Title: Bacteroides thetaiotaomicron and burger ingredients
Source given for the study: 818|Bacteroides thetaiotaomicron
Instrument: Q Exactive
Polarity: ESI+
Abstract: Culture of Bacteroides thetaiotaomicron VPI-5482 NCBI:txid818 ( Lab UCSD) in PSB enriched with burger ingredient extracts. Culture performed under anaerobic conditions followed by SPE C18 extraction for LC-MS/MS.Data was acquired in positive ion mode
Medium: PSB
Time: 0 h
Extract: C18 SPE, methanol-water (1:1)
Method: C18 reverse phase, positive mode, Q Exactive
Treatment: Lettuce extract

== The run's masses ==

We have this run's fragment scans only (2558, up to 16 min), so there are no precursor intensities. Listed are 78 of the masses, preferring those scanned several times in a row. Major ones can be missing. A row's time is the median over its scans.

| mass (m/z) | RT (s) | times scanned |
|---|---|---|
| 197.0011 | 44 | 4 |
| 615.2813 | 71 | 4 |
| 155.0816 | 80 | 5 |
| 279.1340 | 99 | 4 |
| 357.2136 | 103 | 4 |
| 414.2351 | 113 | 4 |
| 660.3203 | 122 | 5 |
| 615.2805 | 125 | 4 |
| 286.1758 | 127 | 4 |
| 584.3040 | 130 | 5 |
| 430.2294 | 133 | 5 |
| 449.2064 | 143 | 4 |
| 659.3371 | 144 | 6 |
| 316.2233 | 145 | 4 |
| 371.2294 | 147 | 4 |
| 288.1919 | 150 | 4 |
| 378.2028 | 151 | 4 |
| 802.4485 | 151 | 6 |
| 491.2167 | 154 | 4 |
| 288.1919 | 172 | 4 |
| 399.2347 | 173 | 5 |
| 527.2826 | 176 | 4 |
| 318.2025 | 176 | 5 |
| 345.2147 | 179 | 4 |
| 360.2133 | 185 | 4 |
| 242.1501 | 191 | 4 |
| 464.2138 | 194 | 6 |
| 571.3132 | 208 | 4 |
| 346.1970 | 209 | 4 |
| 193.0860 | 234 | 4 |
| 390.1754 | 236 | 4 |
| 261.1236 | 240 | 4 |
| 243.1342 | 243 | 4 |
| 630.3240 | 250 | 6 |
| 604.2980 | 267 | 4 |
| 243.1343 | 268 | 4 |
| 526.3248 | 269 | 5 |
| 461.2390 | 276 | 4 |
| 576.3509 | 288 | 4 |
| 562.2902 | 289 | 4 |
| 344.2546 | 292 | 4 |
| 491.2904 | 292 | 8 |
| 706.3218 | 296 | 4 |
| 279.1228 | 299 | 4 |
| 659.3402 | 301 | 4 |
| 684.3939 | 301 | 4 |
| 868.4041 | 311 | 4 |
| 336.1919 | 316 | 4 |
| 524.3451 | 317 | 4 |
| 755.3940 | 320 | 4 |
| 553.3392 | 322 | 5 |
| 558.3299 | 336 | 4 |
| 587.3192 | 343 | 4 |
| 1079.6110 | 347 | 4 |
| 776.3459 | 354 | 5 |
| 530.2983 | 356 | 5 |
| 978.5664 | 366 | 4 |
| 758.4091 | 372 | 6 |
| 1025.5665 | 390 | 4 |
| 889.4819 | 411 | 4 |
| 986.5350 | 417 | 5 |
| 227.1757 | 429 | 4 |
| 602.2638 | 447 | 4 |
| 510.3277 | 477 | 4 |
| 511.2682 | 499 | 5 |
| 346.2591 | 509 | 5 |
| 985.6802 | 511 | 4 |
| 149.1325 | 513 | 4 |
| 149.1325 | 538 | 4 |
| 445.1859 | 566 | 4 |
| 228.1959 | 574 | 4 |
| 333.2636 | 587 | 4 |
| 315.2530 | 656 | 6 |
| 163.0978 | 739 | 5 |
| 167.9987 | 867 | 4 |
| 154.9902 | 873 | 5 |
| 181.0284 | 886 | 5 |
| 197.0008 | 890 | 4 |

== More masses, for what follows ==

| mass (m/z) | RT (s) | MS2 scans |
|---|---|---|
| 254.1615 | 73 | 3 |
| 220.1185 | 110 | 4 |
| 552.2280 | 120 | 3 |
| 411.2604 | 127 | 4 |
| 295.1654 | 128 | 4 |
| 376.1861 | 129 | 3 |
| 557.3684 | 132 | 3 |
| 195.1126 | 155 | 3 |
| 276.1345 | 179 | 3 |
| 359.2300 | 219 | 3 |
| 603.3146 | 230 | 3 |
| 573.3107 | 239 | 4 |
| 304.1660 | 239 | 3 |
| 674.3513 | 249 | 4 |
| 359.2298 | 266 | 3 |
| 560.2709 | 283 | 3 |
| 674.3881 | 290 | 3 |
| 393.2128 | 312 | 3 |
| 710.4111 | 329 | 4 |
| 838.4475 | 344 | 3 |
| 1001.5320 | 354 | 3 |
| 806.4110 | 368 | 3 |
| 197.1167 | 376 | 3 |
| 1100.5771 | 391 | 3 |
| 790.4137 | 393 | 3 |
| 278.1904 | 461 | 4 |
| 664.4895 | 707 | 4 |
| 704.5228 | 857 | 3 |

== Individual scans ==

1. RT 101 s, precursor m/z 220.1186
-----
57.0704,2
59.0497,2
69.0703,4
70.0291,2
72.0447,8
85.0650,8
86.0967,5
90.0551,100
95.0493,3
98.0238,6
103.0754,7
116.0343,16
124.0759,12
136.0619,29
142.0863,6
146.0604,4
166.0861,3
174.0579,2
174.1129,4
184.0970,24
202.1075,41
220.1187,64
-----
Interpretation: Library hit: pantothenic acid; C9H17NO5; [M+H]+; CC(C)(CO)C(O)C(=O)NCCC(=O)O. Class: Organic oxygen compounds / Organooxygen compounds.
Assigned peaks:
  m/z 220.1187 precursor
  m/z 202.1075 C9H16NO4+ (loss of H2O)
  m/z 184.0970 C9H14NO3+ (loss of 2 H2O)
  m/z 174.1129 C8H16NO3+ (loss of CH2O2)
  m/z 166.0861 C9H12NO2+ (loss of 3 H2O)
  m/z 142.0863 C7H12NO2+ (loss of C2H6O3)
  m/z 124.0759 C7H10NO+
  m/z 116.0343 C4H6NO3+ (loss of C5H12O2)
  m/z 103.0754 C5H11O2+ (loss of C4H7NO3)
  m/z 98.0238 C4H4NO2+
  m/z 95.0493 C6H7O+
  m/z 90.0551 C3H8NO2+ (loss of C6H10O3)
  m/z 86.0967 C5H12N+ (loss of C4H6O5)
  m/z 85.0650 C5H9O+ (loss of C4H9NO4)
  m/z 72.0447 C3H6NO+ (loss of C6H12O4)
  m/z 70.0291 C3H4NO+ (loss of C6H14O4)
  m/z 69.0703 C5H9+ (loss of C4H9NO5)
  m/z 59.0497 C3H7O+ (loss of C6H11NO4)
  m/z 57.0704 C4H9+ (loss of C5H9NO5)

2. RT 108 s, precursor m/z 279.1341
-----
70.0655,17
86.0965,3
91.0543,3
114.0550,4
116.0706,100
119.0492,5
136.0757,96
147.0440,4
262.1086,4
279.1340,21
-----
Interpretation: C14H18N2O4, seen as [M+H]+. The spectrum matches tyrosyl-proline, NC(Cc1ccc(O)cc1)C(=O)N1CCCC1C(=O)O (MSI level 2). (Carboxylic acids and derivatives).
Assigned peaks:
  m/z 279.1340 precursor
  m/z 262.1086 C14H16NO4+ (loss of NH3)
  m/z 147.0440 C9H7O2+ (loss of C5H12N2O2)
  m/z 136.0757 C8H10NO+ tyrosine immonium
  m/z 119.0492 C8H7O+ (loss of C6H12N2O3)
  m/z 116.0706 C5H10NO2+ (loss of C9H9NO2)
  m/z 114.0550 C5H8NO2+ (loss of C9H11NO2)
  m/z 91.0543 C7H7+ benzyl/tropylium
  m/z 70.0655 C4H8N+ pyrrolinium (proline/pyrrolidine immonium)

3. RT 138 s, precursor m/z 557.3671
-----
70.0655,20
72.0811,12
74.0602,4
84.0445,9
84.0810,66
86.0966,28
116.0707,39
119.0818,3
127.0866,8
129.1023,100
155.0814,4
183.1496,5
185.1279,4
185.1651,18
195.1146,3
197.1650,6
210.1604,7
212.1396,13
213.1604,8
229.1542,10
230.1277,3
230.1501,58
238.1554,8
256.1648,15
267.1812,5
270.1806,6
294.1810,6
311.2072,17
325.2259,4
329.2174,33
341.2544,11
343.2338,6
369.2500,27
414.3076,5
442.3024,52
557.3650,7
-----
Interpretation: [M+H]+ of C26H48N6O7; a weak lead is CCC(C)C(NC(=O)C(NC(=O)C(CCCCN)NC(=O)C(N)C(C)O)C(C)C)C(=O)N1CCCC1C(=O)O or something close to it. Confidence 0.51.
Assigned peaks:
  m/z 557.3650 precursor
  m/z 442.3024 C21H40N5O5+ (loss of C5H9NO2)
  m/z 414.3076 C20H40N5O4+ (loss of C6H9NO3)
  m/z 369.2500 C18H33N4O4+ (loss of C8H16N2O3)
  m/z 343.2338 C16H31N4O4+
  m/z 341.2544 C17H33N4O3+
  m/z 329.2174 C15H29N4O4+
  m/z 294.1810 C15H24N3O3+
  m/z 270.1806 C13H24N3O3+
  m/z 256.1648 C12H22N3O3+
  m/z 238.1554 C12H20N3O2+
  m/z 230.1501 C10H20N3O3+
  m/z 229.1542 C11H21N2O3+
  m/z 213.1604 C11H21N2O2+
  m/z 212.1396 C10H18N3O2+
  m/z 210.1604 C11H20N3O+
  m/z 197.1650 C11H21N2O+
  m/z 185.1651 C10H21N2O+
  m/z 183.1496 C10H19N2O+
  m/z 155.0814 C7H11N2O2+
  m/z 129.1023 C6H13N2O+
  m/z 127.0866 C6H11N2O+
  m/z 116.0707 C5H10NO2+
  m/z 86.0966 C5H12N+
  m/z 84.0810 C5H10N+
  m/z 84.0445 C4H6NO+
  m/z 74.0602 C3H8NO+
  m/z 72.0811 C4H10N+
  m/z 70.0655 C4H8N+
Possible structures for C26H48N6O7 [M+H]+ (probability):
  CCC(C)C(NC(=O)C(NC(=O)C(CCCCN)NC(=O)C(N)C(C)O)C(C)C)C(=O)N1CCCC1C(=O)O 0.14
  other 0.86

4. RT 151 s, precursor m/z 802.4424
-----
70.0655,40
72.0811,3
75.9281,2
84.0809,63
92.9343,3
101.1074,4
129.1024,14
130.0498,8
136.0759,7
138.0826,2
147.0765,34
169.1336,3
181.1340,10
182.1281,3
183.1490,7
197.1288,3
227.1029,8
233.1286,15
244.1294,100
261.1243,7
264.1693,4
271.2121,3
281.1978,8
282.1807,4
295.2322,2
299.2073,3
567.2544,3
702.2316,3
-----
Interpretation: [M+H]+ of C38H59N9O10; probably CC(NC(=O)C(N)CCCCN)C(=O)NC(C(=O)N1CCCC1C(=O)NC(Cc1ccc(O)cc1)C(=O)N1CCCC1C(=O)NC(CCC(N)=O)C(=O)O)C(C)C or a near isomer. Confidence 0.71. Class: Carboxylic acids and derivatives.
Assigned peaks:
  m/z 281.1978 C14H25N4O2+
  m/z 261.1243 C14H17N2O3+
  m/z 244.1294 C10H18N3O4+
  m/z 233.1286 C13H17N2O2+
  m/z 227.1029 C10H15N2O4+
  m/z 183.1490 C10H19N2O+
  m/z 181.1340 C10H17N2O+
  m/z 147.0765 C5H11N2O3+
  m/z 136.0759 C8H10NO+
  m/z 130.0498 C5H8NO3+
  m/z 129.1024 C6H13N2O+
  m/z 101.1074 C5H13N2+
  m/z 84.0809 C5H10N+
  m/z 70.0655 C4H8N+

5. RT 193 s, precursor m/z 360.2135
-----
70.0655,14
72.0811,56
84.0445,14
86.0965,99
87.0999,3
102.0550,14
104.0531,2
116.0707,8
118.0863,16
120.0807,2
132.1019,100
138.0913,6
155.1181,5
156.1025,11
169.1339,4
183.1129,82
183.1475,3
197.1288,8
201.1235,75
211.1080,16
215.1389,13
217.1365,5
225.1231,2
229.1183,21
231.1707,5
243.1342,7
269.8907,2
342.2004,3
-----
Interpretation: [M+H]+ of C16H29N3O6; a weak lead is Glu-Val-Ile, CCC(C)C(NC(=O)C(NC(=O)C(N)CCC(=O)O)C(C)C)C(=O)O or something close to it. Confidence 0.52.
Assigned peaks:
  m/z 243.1342 C11H19N2O4+ (loss of C5H11NO2)
  m/z 231.1707 C11H23N2O3+ (loss of C5H7NO3)
  m/z 229.1183 C10H17N2O4+ (loss of C6H13NO2)
  m/z 215.1389 C10H19N2O3+ (loss of C6H11NO3)
  m/z 211.1080 C10H15N2O3+ (loss of C6H15NO3)
  m/z 201.1235 C9H17N2O3+ (loss of C7H13NO3)
  m/z 197.1288 C10H17N2O2+ (loss of C6H13NO4)
  m/z 183.1129 C9H15N2O2+ (loss of C7H15NO4)
  m/z 156.1025 C8H14NO2+
  m/z 155.1181 C8H15N2O+
  m/z 138.0913 C8H12NO+
  m/z 132.1019 C6H14NO2+
  m/z 118.0863 C5H12NO2+
  m/z 116.0707 C5H10NO2+
  m/z 102.0550 C4H8NO2+
  m/z 86.0965 C5H12N+
  m/z 84.0445 C4H6NO+
  m/z 72.0811 C4H10N+
  m/z 70.0655 C4H8N+
Possible structures for C16H29N3O6 [M+H]+ (probability):
  Glu-Val-Ile, CCC(C)C(NC(=O)C(NC(=O)C(N)CCC(=O)O)C(C)C)C(=O)O 0.25
  Glu-Val-Leu, CC(C)CC(NC(=O)C(NC(=O)C(N)CCC(=O)O)C(C)C)C(=O)O 0.13
  other 0.62

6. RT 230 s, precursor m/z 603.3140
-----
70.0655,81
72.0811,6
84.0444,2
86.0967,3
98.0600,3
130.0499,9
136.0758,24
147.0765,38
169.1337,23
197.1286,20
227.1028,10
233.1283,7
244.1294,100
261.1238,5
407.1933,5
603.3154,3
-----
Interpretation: [M+H]+ of C29H42N6O8; probably CC(C)C(N)C(=O)N1CCCC1C(=O)NC(Cc1ccc(O)cc1)C(=O)N1CCCC1C(=O)NC(CCC(N)=O)C(=O)O or a near isomer. Confidence 0.78. Class: Polypeptides.
Assigned peaks:
  m/z 603.3154 precursor
  m/z 407.1933 C19H27N4O6+ (loss of C10H16N2O2)
  m/z 261.1238 C14H17N2O3+
  m/z 244.1294 C10H18N3O4+
  m/z 233.1283 C13H17N2O2+
  m/z 227.1028 C10H15N2O4+
  m/z 197.1286 C10H17N2O2+
  m/z 169.1337 C9H17N2O+
  m/z 147.0765 C5H11N2O3+
  m/z 136.0758 C8H10NO+
  m/z 130.0499 C5H8NO3+
  m/z 72.0811 C4H10N+
  m/z 70.0655 C4H8N+

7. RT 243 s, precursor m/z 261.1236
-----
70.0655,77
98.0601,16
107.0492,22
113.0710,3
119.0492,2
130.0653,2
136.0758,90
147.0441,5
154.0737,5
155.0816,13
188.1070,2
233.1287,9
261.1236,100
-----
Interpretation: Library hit: cyclo(tyrosyl-prolyl); C14H16N2O3; [M+H]+; O=C1C(Cc2ccc(O)cc2)N=C(O)C2CCCN12. Belongs to Carboxylic acids and derivatives.
Assigned peaks:
  m/z 261.1236 precursor
  m/z 233.1287 C13H17N2O2+ (loss of CO)
  m/z 188.1070 C12H14NO+ (loss of C2H3NO2)
  m/z 155.0816 C7H11N2O2+ (loss of C7H6O)
  m/z 147.0441 C9H7O2+ (loss of C5H10N2O)
  m/z 136.0758 C8H10NO+ tyrosine immonium
  m/z 119.0492 C8H7O+ (loss of C6H10N2O2)
  m/z 113.0710 C5H9N2O+ (loss of C9H8O2)
  m/z 107.0492 C7H7O+ hydroxybenzyl
  m/z 98.0601 C5H8NO+ (loss of C9H9NO2)
  m/z 70.0655 C4H8N+ pyrrolinium (proline/pyrrolidine immonium)

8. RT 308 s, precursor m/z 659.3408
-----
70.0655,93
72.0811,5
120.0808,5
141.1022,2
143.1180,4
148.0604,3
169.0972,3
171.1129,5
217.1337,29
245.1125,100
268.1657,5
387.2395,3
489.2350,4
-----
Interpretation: [M+H]+ of C32H46N6O9; probably CC(NC(=O)C(N)C(C)C)C(=O)N1CCCC1C(=O)NC(Cc1ccccc1)C(=O)N1CCCC1C(=O)NC(CCC(=O)O)C(=O)O or a near isomer. Confidence 0.74. Class: Carboxylic acids and derivatives.
Assigned peaks:
  m/z 268.1657 C13H22N3O3+
  m/z 245.1125 C10H17N2O5+
  m/z 217.1337 C13H17N2O+
  m/z 171.1129 C8H15N2O2+
  m/z 120.0808 C8H10N+
  m/z 72.0811 C4H10N+
  m/z 70.0655 C4H8N+

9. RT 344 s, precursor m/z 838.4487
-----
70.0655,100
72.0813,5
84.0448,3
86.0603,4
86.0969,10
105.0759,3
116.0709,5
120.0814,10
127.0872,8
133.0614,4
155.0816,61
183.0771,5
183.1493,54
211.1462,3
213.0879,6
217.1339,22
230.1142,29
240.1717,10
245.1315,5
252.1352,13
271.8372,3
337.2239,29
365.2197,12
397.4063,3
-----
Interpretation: [M+H]+ of C41H59N9O10; a weak lead is CCC(C)C(NC(=O)C1CCCN1C(=O)CNC(=O)C1CCCN1C(=O)C(Cc1ccccc1)NC(=O)C1CCCN1)C(=O)N1CCCC1C(=O)NC(CC(N)=O)C(=O)O or something close to it. Confidence 0.51. Class: Peptidomimetics.
Assigned peaks:
  m/z 337.2239 C17H29N4O3+
  m/z 252.1352 C12H18N3O3+
  m/z 217.1339 C13H17N2O+
  m/z 183.1493 C10H19N2O+
  m/z 183.0771 C8H11N2O3+
  m/z 155.0816 C7H11N2O2+
  m/z 133.0614 C4H9N2O3+
  m/z 127.0872 C6H11N2O+
  m/z 120.0814 C8H10N+
  m/z 116.0709 C5H10NO2+
  m/z 86.0969 C5H12N+
  m/z 72.0813 C4H10N+
  m/z 70.0655 C4H8N+
Possible structures for C41H59N9O10 [M+H]+ (probability):
  CCC(C)C(NC(=O)C1CCCN1C(=O)CNC(=O)C1CCCN1C(=O)C(Cc1ccccc1)NC(=O)C1CCCN1)C(=O)N1CCCC1C(=O)NC(CC(N)=O)C(=O)O 0.42
  CC(C)CC(NC(=O)C1CCCN1C(=O)CNC(=O)C1CCCN1C(=O)C(Cc1ccccc1)NC(=O)C1CCCN1)C(=O)N1CCCC1C(=O)NC(CC(N)=O)C(=O)O (in silico) 0.03
  other 0.55

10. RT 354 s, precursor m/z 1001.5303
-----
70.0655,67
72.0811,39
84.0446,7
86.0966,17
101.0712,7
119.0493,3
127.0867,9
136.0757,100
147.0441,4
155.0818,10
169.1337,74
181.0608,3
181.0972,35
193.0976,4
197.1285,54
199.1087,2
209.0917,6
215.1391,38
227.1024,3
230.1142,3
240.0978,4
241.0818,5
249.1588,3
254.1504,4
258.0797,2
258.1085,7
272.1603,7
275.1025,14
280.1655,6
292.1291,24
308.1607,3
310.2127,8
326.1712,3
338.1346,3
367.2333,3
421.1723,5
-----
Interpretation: [M+H]+ of C47H72N10O14; probably CC(C)CC(NC(=O)C(NC(=O)C1CCCN1C(=O)C(CCC(=O)O)NC(=O)C(CCC(N)=O)NC(=O)C(N)Cc1ccc(O)cc1)C(C)C)C(=O)NCC(=O)N1CCCC1C(=O)NC(C(=O)O)C(C)C or a near isomer. Confidence 0.74. Class: Carboxylic acids and derivatives.
Assigned peaks:
  m/z 310.2127 C16H28N3O3+
  m/z 292.1291 C14H18N3O4+
  m/z 280.1655 C14H22N3O3+
  m/z 275.1025 C14H15N2O4+
  m/z 272.1603 C12H22N3O4+
  m/z 258.1085 C10H16N3O5+
  m/z 241.0818 C10H13N2O5+
  m/z 240.0978 C10H14N3O4+
  m/z 215.1391 C10H19N2O3+
  m/z 209.0917 C10H13N2O3+
  m/z 197.1285 C10H17N2O2+
  m/z 181.0972 C9H13N2O2+
  m/z 169.1337 C9H17N2O+
  m/z 155.0818 C7H11N2O2+
  m/z 147.0441 C9H7O2+
  m/z 136.0757 C8H10NO+
  m/z 127.0867 C6H11N2O+
  m/z 101.0712 C4H9N2O+
  m/z 86.0966 C5H12N+
  m/z 84.0446 C4H6NO+
  m/z 72.0811 C4H10N+
  m/z 70.0655 C4H8N+

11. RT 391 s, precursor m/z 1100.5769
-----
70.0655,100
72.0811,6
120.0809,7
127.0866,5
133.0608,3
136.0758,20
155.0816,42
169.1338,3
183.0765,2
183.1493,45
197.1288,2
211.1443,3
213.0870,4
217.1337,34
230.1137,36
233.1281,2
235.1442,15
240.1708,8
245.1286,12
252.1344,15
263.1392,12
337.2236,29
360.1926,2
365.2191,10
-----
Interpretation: [M+H]+ of C55H77N11O13; a weak lead is CCC(C)C(NC(=O)C1CCCN1C(=O)CNC(=O)C1CCCN1C(=O)C(Cc1ccccc1)NC(=O)C1CCCN1C(=O)C(Cc1ccc(O)cc1)NC(=O)C(N)C(C)C)C(=O)N1CCCC1C(=O)NC(CC(N)=O)C(=O)O or something close to it. Confidence 0.56. Class: Carboxylic acids and derivatives.
Assigned peaks:
  m/z 263.1392 C14H19N2O3+
  m/z 252.1344 C12H18N3O3+
  m/z 245.1286 C14H17N2O2+
  m/z 240.1708 C12H22N3O2+
  m/z 235.1442 C13H19N2O2+
  m/z 230.1137 C9H16N3O4+
  m/z 217.1337 C13H17N2O+
  m/z 183.1493 C10H19N2O+
  m/z 155.0816 C7H11N2O2+
  m/z 136.0758 C8H10NO+
  m/z 127.0866 C6H11N2O+
  m/z 120.0809 C8H10N+
  m/z 72.0811 C4H10N+
  m/z 70.0655 C4H8N+

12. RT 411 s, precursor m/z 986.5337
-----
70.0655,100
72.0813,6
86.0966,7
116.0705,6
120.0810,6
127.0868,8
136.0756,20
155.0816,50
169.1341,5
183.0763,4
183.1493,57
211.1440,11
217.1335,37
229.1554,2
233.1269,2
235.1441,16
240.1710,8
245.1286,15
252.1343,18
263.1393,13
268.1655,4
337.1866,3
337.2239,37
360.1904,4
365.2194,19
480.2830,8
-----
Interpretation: [M+H]+ of C51H71N9O11; a weak lead is CCC(C)C(NC(=O)C1CCCN1C(=O)CNC(=O)C1CCCN1C(=O)C(Cc1ccccc1)NC(=O)C1CCCN1C(=O)C(Cc1ccc(O)cc1)NC(=O)C(N)C(C)C)C(=O)N1CCCC1C(=O)O or something close to it. Confidence 0.52.
Assigned peaks:
  m/z 337.2239 C17H29N4O3+
  m/z 268.1655 C13H22N3O3+
  m/z 263.1393 C14H19N2O3+
  m/z 252.1343 C12H18N3O3+
  m/z 245.1286 C14H17N2O2+
  m/z 240.1710 C12H22N3O2+
  m/z 235.1441 C13H19N2O2+
  m/z 217.1335 C13H17N2O+
  m/z 211.1440 C11H19N2O2+
  m/z 183.1493 C10H19N2O+
  m/z 169.1341 C9H17N2O+
  m/z 155.0816 C7H11N2O2+
  m/z 136.0756 C8H10NO+
  m/z 127.0868 C6H11N2O+
  m/z 120.0810 C8H10N+
  m/z 116.0705 C5H10NO2+
  m/z 86.0966 C5H12N+
  m/z 72.0813 C4H10N+
  m/z 70.0655 C4H8N+
Possible structures for C51H71N9O11 [M+H]+ (probability):
  CCC(C)C(NC(=O)C1CCCN1C(=O)CNC(=O)C1CCCN1C(=O)C(Cc1ccccc1)NC(=O)C1CCCN1C(=O)C(Cc1ccc(O)cc1)NC(=O)C(N)C(C)C)C(=O)N1CCCC1C(=O)O 0.35
  other 0.65

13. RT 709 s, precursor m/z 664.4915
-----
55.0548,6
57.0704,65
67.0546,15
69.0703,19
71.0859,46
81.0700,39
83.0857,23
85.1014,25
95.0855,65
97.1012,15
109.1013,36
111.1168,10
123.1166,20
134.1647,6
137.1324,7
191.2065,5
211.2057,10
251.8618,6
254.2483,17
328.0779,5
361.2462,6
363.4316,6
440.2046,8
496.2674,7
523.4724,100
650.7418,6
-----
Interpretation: Fragments are those of a phosphatidylethanolamine. Mass fits PE 30:0, C35H70NO8P, as [M+H]+.
Assigned peaks:
  m/z 523.4724 C33H63O4+ (loss of C2H8NO4P)
  m/z 254.2483 C16H32NO+
  m/z 211.2057 C14H27O+
  m/z 137.1324 C10H17+
  m/z 123.1166 C9H15+
  m/z 111.1168 C8H15+
  m/z 109.1013 C8H13+
  m/z 97.1012 C7H13+
  m/z 95.0855 C7H11+
  m/z 85.1014 C6H13+
  m/z 83.0857 C6H11+
  m/z 81.0700 C6H9+
  m/z 71.0859 C5H11+
  m/z 69.0703 C5H9+
  m/z 67.0546 C5H7+
  m/z 57.0704 C4H9+
  m/z 55.0548 C4H7+

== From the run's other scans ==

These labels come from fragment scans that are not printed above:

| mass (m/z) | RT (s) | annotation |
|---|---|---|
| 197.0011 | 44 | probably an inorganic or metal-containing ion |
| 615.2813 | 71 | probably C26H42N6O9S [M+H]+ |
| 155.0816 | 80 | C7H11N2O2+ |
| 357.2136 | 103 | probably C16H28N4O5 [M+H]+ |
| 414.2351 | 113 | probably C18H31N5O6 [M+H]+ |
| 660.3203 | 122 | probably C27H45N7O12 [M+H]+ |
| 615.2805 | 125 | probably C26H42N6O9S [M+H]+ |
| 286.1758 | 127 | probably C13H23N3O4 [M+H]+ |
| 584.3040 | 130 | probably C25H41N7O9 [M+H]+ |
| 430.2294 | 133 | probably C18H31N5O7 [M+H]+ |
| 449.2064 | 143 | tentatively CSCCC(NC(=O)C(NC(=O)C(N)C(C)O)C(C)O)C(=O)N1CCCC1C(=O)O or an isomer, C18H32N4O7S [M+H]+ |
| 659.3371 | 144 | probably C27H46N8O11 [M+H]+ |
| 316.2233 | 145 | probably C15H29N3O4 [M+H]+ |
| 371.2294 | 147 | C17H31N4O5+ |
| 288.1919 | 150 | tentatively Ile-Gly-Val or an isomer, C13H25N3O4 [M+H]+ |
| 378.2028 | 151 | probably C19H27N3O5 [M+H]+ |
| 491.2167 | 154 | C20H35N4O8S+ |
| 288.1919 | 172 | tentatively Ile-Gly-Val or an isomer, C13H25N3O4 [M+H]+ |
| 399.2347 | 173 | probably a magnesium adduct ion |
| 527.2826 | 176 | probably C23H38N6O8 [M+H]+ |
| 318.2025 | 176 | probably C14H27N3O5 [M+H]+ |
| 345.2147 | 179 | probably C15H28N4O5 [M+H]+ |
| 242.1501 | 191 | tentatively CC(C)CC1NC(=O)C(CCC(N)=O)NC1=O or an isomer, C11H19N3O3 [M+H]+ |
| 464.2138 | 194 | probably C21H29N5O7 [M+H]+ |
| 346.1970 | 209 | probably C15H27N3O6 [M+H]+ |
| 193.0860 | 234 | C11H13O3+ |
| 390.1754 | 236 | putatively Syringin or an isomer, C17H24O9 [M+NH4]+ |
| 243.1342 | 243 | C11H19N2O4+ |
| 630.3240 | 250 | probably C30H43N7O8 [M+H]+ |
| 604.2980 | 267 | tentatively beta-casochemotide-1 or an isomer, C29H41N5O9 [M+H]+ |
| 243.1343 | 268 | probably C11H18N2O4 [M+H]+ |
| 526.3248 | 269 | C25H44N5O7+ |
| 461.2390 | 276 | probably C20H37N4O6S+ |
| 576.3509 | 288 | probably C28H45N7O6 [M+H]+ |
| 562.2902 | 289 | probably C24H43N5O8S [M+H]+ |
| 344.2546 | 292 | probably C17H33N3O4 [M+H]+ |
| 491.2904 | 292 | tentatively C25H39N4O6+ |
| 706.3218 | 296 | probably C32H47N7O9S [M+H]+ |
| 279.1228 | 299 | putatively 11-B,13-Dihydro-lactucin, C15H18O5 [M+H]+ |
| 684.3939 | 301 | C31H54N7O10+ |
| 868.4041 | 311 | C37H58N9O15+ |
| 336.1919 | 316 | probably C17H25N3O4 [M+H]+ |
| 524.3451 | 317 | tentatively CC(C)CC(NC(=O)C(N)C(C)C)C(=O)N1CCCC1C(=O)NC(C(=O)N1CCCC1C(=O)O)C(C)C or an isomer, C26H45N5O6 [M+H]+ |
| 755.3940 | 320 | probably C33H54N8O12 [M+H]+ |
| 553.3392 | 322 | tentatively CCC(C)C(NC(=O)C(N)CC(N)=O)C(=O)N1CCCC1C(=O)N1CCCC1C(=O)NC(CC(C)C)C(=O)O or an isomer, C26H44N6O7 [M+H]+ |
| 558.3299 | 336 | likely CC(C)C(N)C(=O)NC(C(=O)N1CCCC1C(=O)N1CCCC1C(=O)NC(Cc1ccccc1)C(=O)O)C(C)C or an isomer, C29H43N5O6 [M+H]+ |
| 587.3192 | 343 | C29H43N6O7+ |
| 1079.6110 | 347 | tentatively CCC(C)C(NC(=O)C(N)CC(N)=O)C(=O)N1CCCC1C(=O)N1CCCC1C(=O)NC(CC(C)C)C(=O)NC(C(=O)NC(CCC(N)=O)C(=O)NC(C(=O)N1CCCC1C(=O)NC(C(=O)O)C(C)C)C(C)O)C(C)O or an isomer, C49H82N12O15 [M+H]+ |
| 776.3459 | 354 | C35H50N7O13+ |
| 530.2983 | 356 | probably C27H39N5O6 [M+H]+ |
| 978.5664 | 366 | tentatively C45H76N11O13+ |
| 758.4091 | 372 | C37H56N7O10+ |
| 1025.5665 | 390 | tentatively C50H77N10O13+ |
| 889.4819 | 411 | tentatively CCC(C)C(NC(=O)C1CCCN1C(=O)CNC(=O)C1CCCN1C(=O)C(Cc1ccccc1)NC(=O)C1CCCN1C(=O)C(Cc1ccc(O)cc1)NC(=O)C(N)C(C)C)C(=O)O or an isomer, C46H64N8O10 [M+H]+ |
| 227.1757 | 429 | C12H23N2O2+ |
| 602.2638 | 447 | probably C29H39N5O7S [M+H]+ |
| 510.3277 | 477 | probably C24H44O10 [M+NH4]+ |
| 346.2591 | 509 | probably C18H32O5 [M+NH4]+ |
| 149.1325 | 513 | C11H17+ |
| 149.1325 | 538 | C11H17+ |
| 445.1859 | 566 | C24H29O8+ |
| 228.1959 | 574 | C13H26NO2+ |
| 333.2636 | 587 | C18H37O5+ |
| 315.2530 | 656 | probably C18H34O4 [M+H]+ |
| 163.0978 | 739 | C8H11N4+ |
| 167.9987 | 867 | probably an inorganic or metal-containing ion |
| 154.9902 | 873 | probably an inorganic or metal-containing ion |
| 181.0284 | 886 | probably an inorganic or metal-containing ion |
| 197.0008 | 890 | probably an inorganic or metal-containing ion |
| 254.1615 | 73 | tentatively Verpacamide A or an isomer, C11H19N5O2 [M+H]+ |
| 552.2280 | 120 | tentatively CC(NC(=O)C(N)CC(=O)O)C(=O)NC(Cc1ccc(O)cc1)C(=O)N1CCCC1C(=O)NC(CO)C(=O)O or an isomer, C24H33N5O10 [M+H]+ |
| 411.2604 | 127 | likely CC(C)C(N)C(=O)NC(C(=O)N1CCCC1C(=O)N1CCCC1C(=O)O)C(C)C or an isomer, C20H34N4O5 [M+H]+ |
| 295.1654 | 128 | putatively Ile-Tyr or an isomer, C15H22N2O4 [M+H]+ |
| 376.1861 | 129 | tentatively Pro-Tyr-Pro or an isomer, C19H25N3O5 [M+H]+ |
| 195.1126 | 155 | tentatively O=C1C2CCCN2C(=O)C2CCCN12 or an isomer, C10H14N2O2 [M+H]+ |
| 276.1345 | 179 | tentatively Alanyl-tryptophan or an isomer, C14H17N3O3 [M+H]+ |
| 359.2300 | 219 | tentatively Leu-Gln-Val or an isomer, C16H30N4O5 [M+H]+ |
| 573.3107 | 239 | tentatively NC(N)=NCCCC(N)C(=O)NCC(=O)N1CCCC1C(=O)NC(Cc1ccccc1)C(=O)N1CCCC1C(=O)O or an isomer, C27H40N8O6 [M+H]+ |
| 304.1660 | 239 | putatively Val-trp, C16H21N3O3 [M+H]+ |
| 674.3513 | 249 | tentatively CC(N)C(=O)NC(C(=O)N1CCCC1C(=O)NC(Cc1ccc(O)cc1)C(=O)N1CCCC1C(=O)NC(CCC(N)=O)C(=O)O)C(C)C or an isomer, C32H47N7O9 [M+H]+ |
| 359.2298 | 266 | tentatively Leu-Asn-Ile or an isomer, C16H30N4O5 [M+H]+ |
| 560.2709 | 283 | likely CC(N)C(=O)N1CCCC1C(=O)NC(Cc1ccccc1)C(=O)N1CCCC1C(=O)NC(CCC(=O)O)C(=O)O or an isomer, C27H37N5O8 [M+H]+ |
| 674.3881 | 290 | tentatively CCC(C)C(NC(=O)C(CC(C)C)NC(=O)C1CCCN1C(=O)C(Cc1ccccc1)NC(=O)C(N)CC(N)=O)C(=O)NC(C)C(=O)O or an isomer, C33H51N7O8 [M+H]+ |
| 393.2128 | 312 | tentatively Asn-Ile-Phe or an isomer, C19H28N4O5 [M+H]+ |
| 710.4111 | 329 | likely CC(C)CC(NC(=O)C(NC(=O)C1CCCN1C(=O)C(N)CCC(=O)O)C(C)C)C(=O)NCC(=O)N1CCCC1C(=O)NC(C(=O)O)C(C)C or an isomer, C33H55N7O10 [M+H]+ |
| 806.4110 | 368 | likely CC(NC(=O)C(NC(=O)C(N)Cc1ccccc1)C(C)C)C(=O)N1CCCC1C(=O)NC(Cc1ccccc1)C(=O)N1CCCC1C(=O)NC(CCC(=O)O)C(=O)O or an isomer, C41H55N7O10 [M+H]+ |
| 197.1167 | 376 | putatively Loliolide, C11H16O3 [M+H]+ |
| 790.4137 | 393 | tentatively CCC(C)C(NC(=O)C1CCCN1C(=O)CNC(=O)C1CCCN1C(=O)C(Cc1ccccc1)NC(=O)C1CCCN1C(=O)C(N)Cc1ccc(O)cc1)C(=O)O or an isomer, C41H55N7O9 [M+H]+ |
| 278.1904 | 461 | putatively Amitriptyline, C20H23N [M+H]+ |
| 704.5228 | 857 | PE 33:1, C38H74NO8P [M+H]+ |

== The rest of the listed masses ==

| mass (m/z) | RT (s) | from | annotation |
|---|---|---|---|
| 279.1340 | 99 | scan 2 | putatively tyrosyl-proline, C14H18N2O4 [M+H]+ |
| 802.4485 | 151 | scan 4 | likely CC(NC(=O)C(N)CCCCN)C(=O)NC(C(=O)N1CCCC1C(=O)NC(Cc1ccc(O)cc1)C(=O)N1CCCC1C(=O)NC(CCC(N)=O)C(=O)O)C(C)C or an isomer, C38H59N9O10 [M+H]+ |
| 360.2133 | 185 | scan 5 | tentatively Glu-Val-Ile or an isomer, C16H29N3O6 [M+H]+ |
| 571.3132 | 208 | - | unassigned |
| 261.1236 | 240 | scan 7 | putatively cyclo(tyrosyl-prolyl), C14H16N2O3 [M+H]+ |
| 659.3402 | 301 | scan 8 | likely CC(NC(=O)C(N)C(C)C)C(=O)N1CCCC1C(=O)NC(Cc1ccccc1)C(=O)N1CCCC1C(=O)NC(CCC(=O)O)C(=O)O or an isomer, C32H46N6O9 [M+H]+ |
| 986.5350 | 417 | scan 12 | tentatively CCC(C)C(NC(=O)C1CCCN1C(=O)CNC(=O)C1CCCN1C(=O)C(Cc1ccccc1)NC(=O)C1CCCN1C(=O)C(Cc1ccc(O)cc1)NC(=O)C(N)C(C)C)C(=O)N1CCCC1C(=O)O or an isomer, C51H71N9O11 [M+H]+ |
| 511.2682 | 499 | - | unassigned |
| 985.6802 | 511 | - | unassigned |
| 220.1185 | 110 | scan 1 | putatively pantothenic acid, C9H17NO5 [M+H]+ |
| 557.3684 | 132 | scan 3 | tentatively CCC(C)C(NC(=O)C(NC(=O)C(CCCCN)NC(=O)C(N)C(C)O)C(C)C)C(=O)N1CCCC1C(=O)O or an isomer, C26H48N6O7 [M+H]+ |
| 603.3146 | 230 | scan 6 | likely CC(C)C(N)C(=O)N1CCCC1C(=O)NC(Cc1ccc(O)cc1)C(=O)N1CCCC1C(=O)NC(CCC(N)=O)C(=O)O or an isomer, C29H42N6O8 [M+H]+ |
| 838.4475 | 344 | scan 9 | tentatively CCC(C)C(NC(=O)C1CCCN1C(=O)CNC(=O)C1CCCN1C(=O)C(Cc1ccccc1)NC(=O)C1CCCN1)C(=O)N1CCCC1C(=O)NC(CC(N)=O)C(=O)O or an isomer, C41H59N9O10 [M+H]+ |
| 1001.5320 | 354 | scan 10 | likely CC(C)CC(NC(=O)C(NC(=O)C1CCCN1C(=O)C(CCC(=O)O)NC(=O)C(CCC(N)=O)NC(=O)C(N)Cc1ccc(O)cc1)C(C)C)C(=O)NCC(=O)N1CCCC1C(=O)NC(C(=O)O)C(C)C or an isomer, C47H72N10O14 [M+H]+ |
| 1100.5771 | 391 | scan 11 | tentatively CCC(C)C(NC(=O)C1CCCN1C(=O)CNC(=O)C1CCCN1C(=O)C(Cc1ccccc1)NC(=O)C1CCCN1C(=O)C(Cc1ccc(O)cc1)NC(=O)C(N)C(C)C)C(=O)N1CCCC1C(=O)NC(CC(N)=O)C(=O)O or an isomer, C55H77N11O13 [M+H]+ |
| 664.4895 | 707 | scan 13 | PE 30:0, C35H70NO8P [M+H]+ |

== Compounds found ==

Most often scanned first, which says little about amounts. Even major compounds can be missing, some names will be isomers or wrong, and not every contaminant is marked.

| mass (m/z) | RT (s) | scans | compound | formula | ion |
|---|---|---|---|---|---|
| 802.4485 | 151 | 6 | likely CC(NC(=O)C(N)CCCCN)C(=O)NC(C(=O)N1CCCC1C(=O)NC(Cc1ccc(O)cc1)C(=O)N1CCCC1C(=O)NC(CCC(N)=O)C(=O)O)C(C)C or an isomer | C38H59N9O10 | [M+H]+ |
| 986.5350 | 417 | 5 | tentatively CCC(C)C(NC(=O)C1CCCN1C(=O)CNC(=O)C1CCCN1C(=O)C(Cc1ccccc1)NC(=O)C1CCCN1C(=O)C(Cc1ccc(O)cc1)NC(=O)C(N)C(C)C)C(=O)N1CCCC1C(=O)O or an isomer | C51H71N9O11 | [M+H]+ |
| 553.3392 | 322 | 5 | tentatively CCC(C)C(NC(=O)C(N)CC(N)=O)C(=O)N1CCCC1C(=O)N1CCCC1C(=O)NC(CC(C)C)C(=O)O or an isomer | C26H44N6O7 | [M+H]+ |
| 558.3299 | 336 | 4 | likely CC(C)C(N)C(=O)NC(C(=O)N1CCCC1C(=O)N1CCCC1C(=O)NC(Cc1ccccc1)C(=O)O)C(C)C or an isomer | C29H43N5O6 | [M+H]+ |
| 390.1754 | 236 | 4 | putatively Syringin or an isomer | C17H24O9 | [M+NH4]+ |
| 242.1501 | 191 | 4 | tentatively CC(C)CC1NC(=O)C(CCC(N)=O)NC1=O or an isomer | C11H19N3O3 | [M+H]+ |
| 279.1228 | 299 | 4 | putatively 11-B,13-Dihydro-lactucin | C15H18O5 | [M+H]+ |
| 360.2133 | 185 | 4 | tentatively Glu-Val-Ile or an isomer | C16H29N3O6 | [M+H]+ |
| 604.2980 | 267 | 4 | tentatively beta-casochemotide-1 or an isomer | C29H41N5O9 | [M+H]+ |
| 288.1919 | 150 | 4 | tentatively Ile-Gly-Val or an isomer | C13H25N3O4 | [M+H]+ |
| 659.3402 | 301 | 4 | likely CC(NC(=O)C(N)C(C)C)C(=O)N1CCCC1C(=O)NC(Cc1ccccc1)C(=O)N1CCCC1C(=O)NC(CCC(=O)O)C(=O)O or an isomer | C32H46N6O9 | [M+H]+ |
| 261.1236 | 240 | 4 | putatively cyclo(tyrosyl-prolyl) | C14H16N2O3 | [M+H]+ |
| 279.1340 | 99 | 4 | putatively tyrosyl-proline | C14H18N2O4 | [M+H]+ |
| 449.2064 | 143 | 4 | tentatively CSCCC(NC(=O)C(NC(=O)C(N)C(C)O)C(C)O)C(=O)N1CCCC1C(=O)O or an isomer | C18H32N4O7S | [M+H]+ |
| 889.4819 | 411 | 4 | tentatively CCC(C)C(NC(=O)C1CCCN1C(=O)CNC(=O)C1CCCN1C(=O)C(Cc1ccccc1)NC(=O)C1CCCN1C(=O)C(Cc1ccc(O)cc1)NC(=O)C(N)C(C)C)C(=O)O or an isomer | C46H64N8O10 | [M+H]+ |
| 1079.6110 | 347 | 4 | tentatively CCC(C)C(NC(=O)C(N)CC(N)=O)C(=O)N1CCCC1C(=O)N1CCCC1C(=O)NC(CC(C)C)C(=O)NC(C(=O)NC(CCC(N)=O)C(=O)NC(C(=O)N1CCCC1C(=O)NC(C(=O)O)C(C)C)C(C)O)C(C)O or an isomer | C49H82N12O15 | [M+H]+ |
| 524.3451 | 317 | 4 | tentatively CC(C)CC(NC(=O)C(N)C(C)C)C(=O)N1CCCC1C(=O)NC(C(=O)N1CCCC1C(=O)O)C(C)C or an isomer | C26H45N5O6 | [M+H]+ |
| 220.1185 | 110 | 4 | putatively pantothenic acid | C9H17NO5 | [M+H]+ |
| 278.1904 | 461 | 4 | putatively Amitriptyline | C20H23N | [M+H]+ |
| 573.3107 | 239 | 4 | tentatively NC(N)=NCCCC(N)C(=O)NCC(=O)N1CCCC1C(=O)NC(Cc1ccccc1)C(=O)N1CCCC1C(=O)O or an isomer | C27H40N8O6 | [M+H]+ |
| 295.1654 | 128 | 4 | putatively Ile-Tyr or an isomer | C15H22N2O4 | [M+H]+ |
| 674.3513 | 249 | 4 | tentatively CC(N)C(=O)NC(C(=O)N1CCCC1C(=O)NC(Cc1ccc(O)cc1)C(=O)N1CCCC1C(=O)NC(CCC(N)=O)C(=O)O)C(C)C or an isomer | C32H47N7O9 | [M+H]+ |
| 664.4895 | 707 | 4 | PE 30:0 | C35H70NO8P | [M+H]+ |
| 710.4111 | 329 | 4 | likely CC(C)CC(NC(=O)C(NC(=O)C1CCCN1C(=O)C(N)CCC(=O)O)C(C)C)C(=O)NCC(=O)N1CCCC1C(=O)NC(C(=O)O)C(C)C or an isomer | C33H55N7O10 | [M+H]+ |
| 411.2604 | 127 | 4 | likely CC(C)C(N)C(=O)NC(C(=O)N1CCCC1C(=O)N1CCCC1C(=O)O)C(C)C or an isomer | C20H34N4O5 | [M+H]+ |
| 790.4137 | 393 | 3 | tentatively CCC(C)C(NC(=O)C1CCCN1C(=O)CNC(=O)C1CCCN1C(=O)C(Cc1ccccc1)NC(=O)C1CCCN1C(=O)C(N)Cc1ccc(O)cc1)C(=O)O or an isomer | C41H55N7O9 | [M+H]+ |
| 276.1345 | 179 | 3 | tentatively Alanyl-tryptophan or an isomer | C14H17N3O3 | [M+H]+ |
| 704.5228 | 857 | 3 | PE 33:1 | C38H74NO8P | [M+H]+ |
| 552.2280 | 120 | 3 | tentatively CC(NC(=O)C(N)CC(=O)O)C(=O)NC(Cc1ccc(O)cc1)C(=O)N1CCCC1C(=O)NC(CO)C(=O)O or an isomer | C24H33N5O10 | [M+H]+ |
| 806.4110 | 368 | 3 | likely CC(NC(=O)C(NC(=O)C(N)Cc1ccccc1)C(C)C)C(=O)N1CCCC1C(=O)NC(Cc1ccccc1)C(=O)N1CCCC1C(=O)NC(CCC(=O)O)C(=O)O or an isomer | C41H55N7O10 | [M+H]+ |
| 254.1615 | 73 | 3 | tentatively Verpacamide A or an isomer | C11H19N5O2 | [M+H]+ |
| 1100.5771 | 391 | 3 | tentatively CCC(C)C(NC(=O)C1CCCN1C(=O)CNC(=O)C1CCCN1C(=O)C(Cc1ccccc1)NC(=O)C1CCCN1C(=O)C(Cc1ccc(O)cc1)NC(=O)C(N)C(C)C)C(=O)N1CCCC1C(=O)NC(CC(N)=O)C(=O)O or an isomer | C55H77N11O13 | [M+H]+ |
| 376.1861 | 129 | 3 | tentatively Pro-Tyr-Pro or an isomer | C19H25N3O5 | [M+H]+ |
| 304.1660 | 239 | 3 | putatively Val-trp | C16H21N3O3 | [M+H]+ |
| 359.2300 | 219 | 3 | tentatively Leu-Gln-Val or an isomer | C16H30N4O5 | [M+H]+ |
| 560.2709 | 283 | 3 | likely CC(N)C(=O)N1CCCC1C(=O)NC(Cc1ccccc1)C(=O)N1CCCC1C(=O)NC(CCC(=O)O)C(=O)O or an isomer | C27H37N5O8 | [M+H]+ |
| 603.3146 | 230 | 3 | likely CC(C)C(N)C(=O)N1CCCC1C(=O)NC(Cc1ccc(O)cc1)C(=O)N1CCCC1C(=O)NC(CCC(N)=O)C(=O)O or an isomer | C29H42N6O8 | [M+H]+ |
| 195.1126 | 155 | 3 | tentatively O=C1C2CCCN2C(=O)C2CCCN12 or an isomer | C10H14N2O2 | [M+H]+ |
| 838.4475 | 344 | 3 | tentatively CCC(C)C(NC(=O)C1CCCN1C(=O)CNC(=O)C1CCCN1C(=O)C(Cc1ccccc1)NC(=O)C1CCCN1)C(=O)N1CCCC1C(=O)NC(CC(N)=O)C(=O)O or an isomer | C41H59N9O10 | [M+H]+ |
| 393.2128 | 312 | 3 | tentatively Asn-Ile-Phe or an isomer | C19H28N4O5 | [M+H]+ |
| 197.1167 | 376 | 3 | putatively Loliolide | C11H16O3 | [M+H]+ |
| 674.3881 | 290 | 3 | tentatively CCC(C)C(NC(=O)C(CC(C)C)NC(=O)C1CCCN1C(=O)C(Cc1ccccc1)NC(=O)C(N)CC(N)=O)C(=O)NC(C)C(=O)O or an isomer | C33H51N7O8 | [M+H]+ |
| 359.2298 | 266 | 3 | tentatively Leu-Asn-Ile or an isomer | C16H30N4O5 | [M+H]+ |
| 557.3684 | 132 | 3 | tentatively CCC(C)C(NC(=O)C(NC(=O)C(CCCCN)NC(=O)C(N)C(C)O)C(C)C)C(=O)N1CCCC1C(=O)O or an isomer | C26H48N6O7 | [M+H]+ |
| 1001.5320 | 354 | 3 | likely CC(C)CC(NC(=O)C(NC(=O)C1CCCN1C(=O)C(CCC(=O)O)NC(=O)C(CCC(N)=O)NC(=O)C(N)Cc1ccc(O)cc1)C(C)C)C(=O)NCC(=O)N1CCCC1C(=O)NC(C(=O)O)C(C)C or an isomer | C47H72N10O14 | [M+H]+ |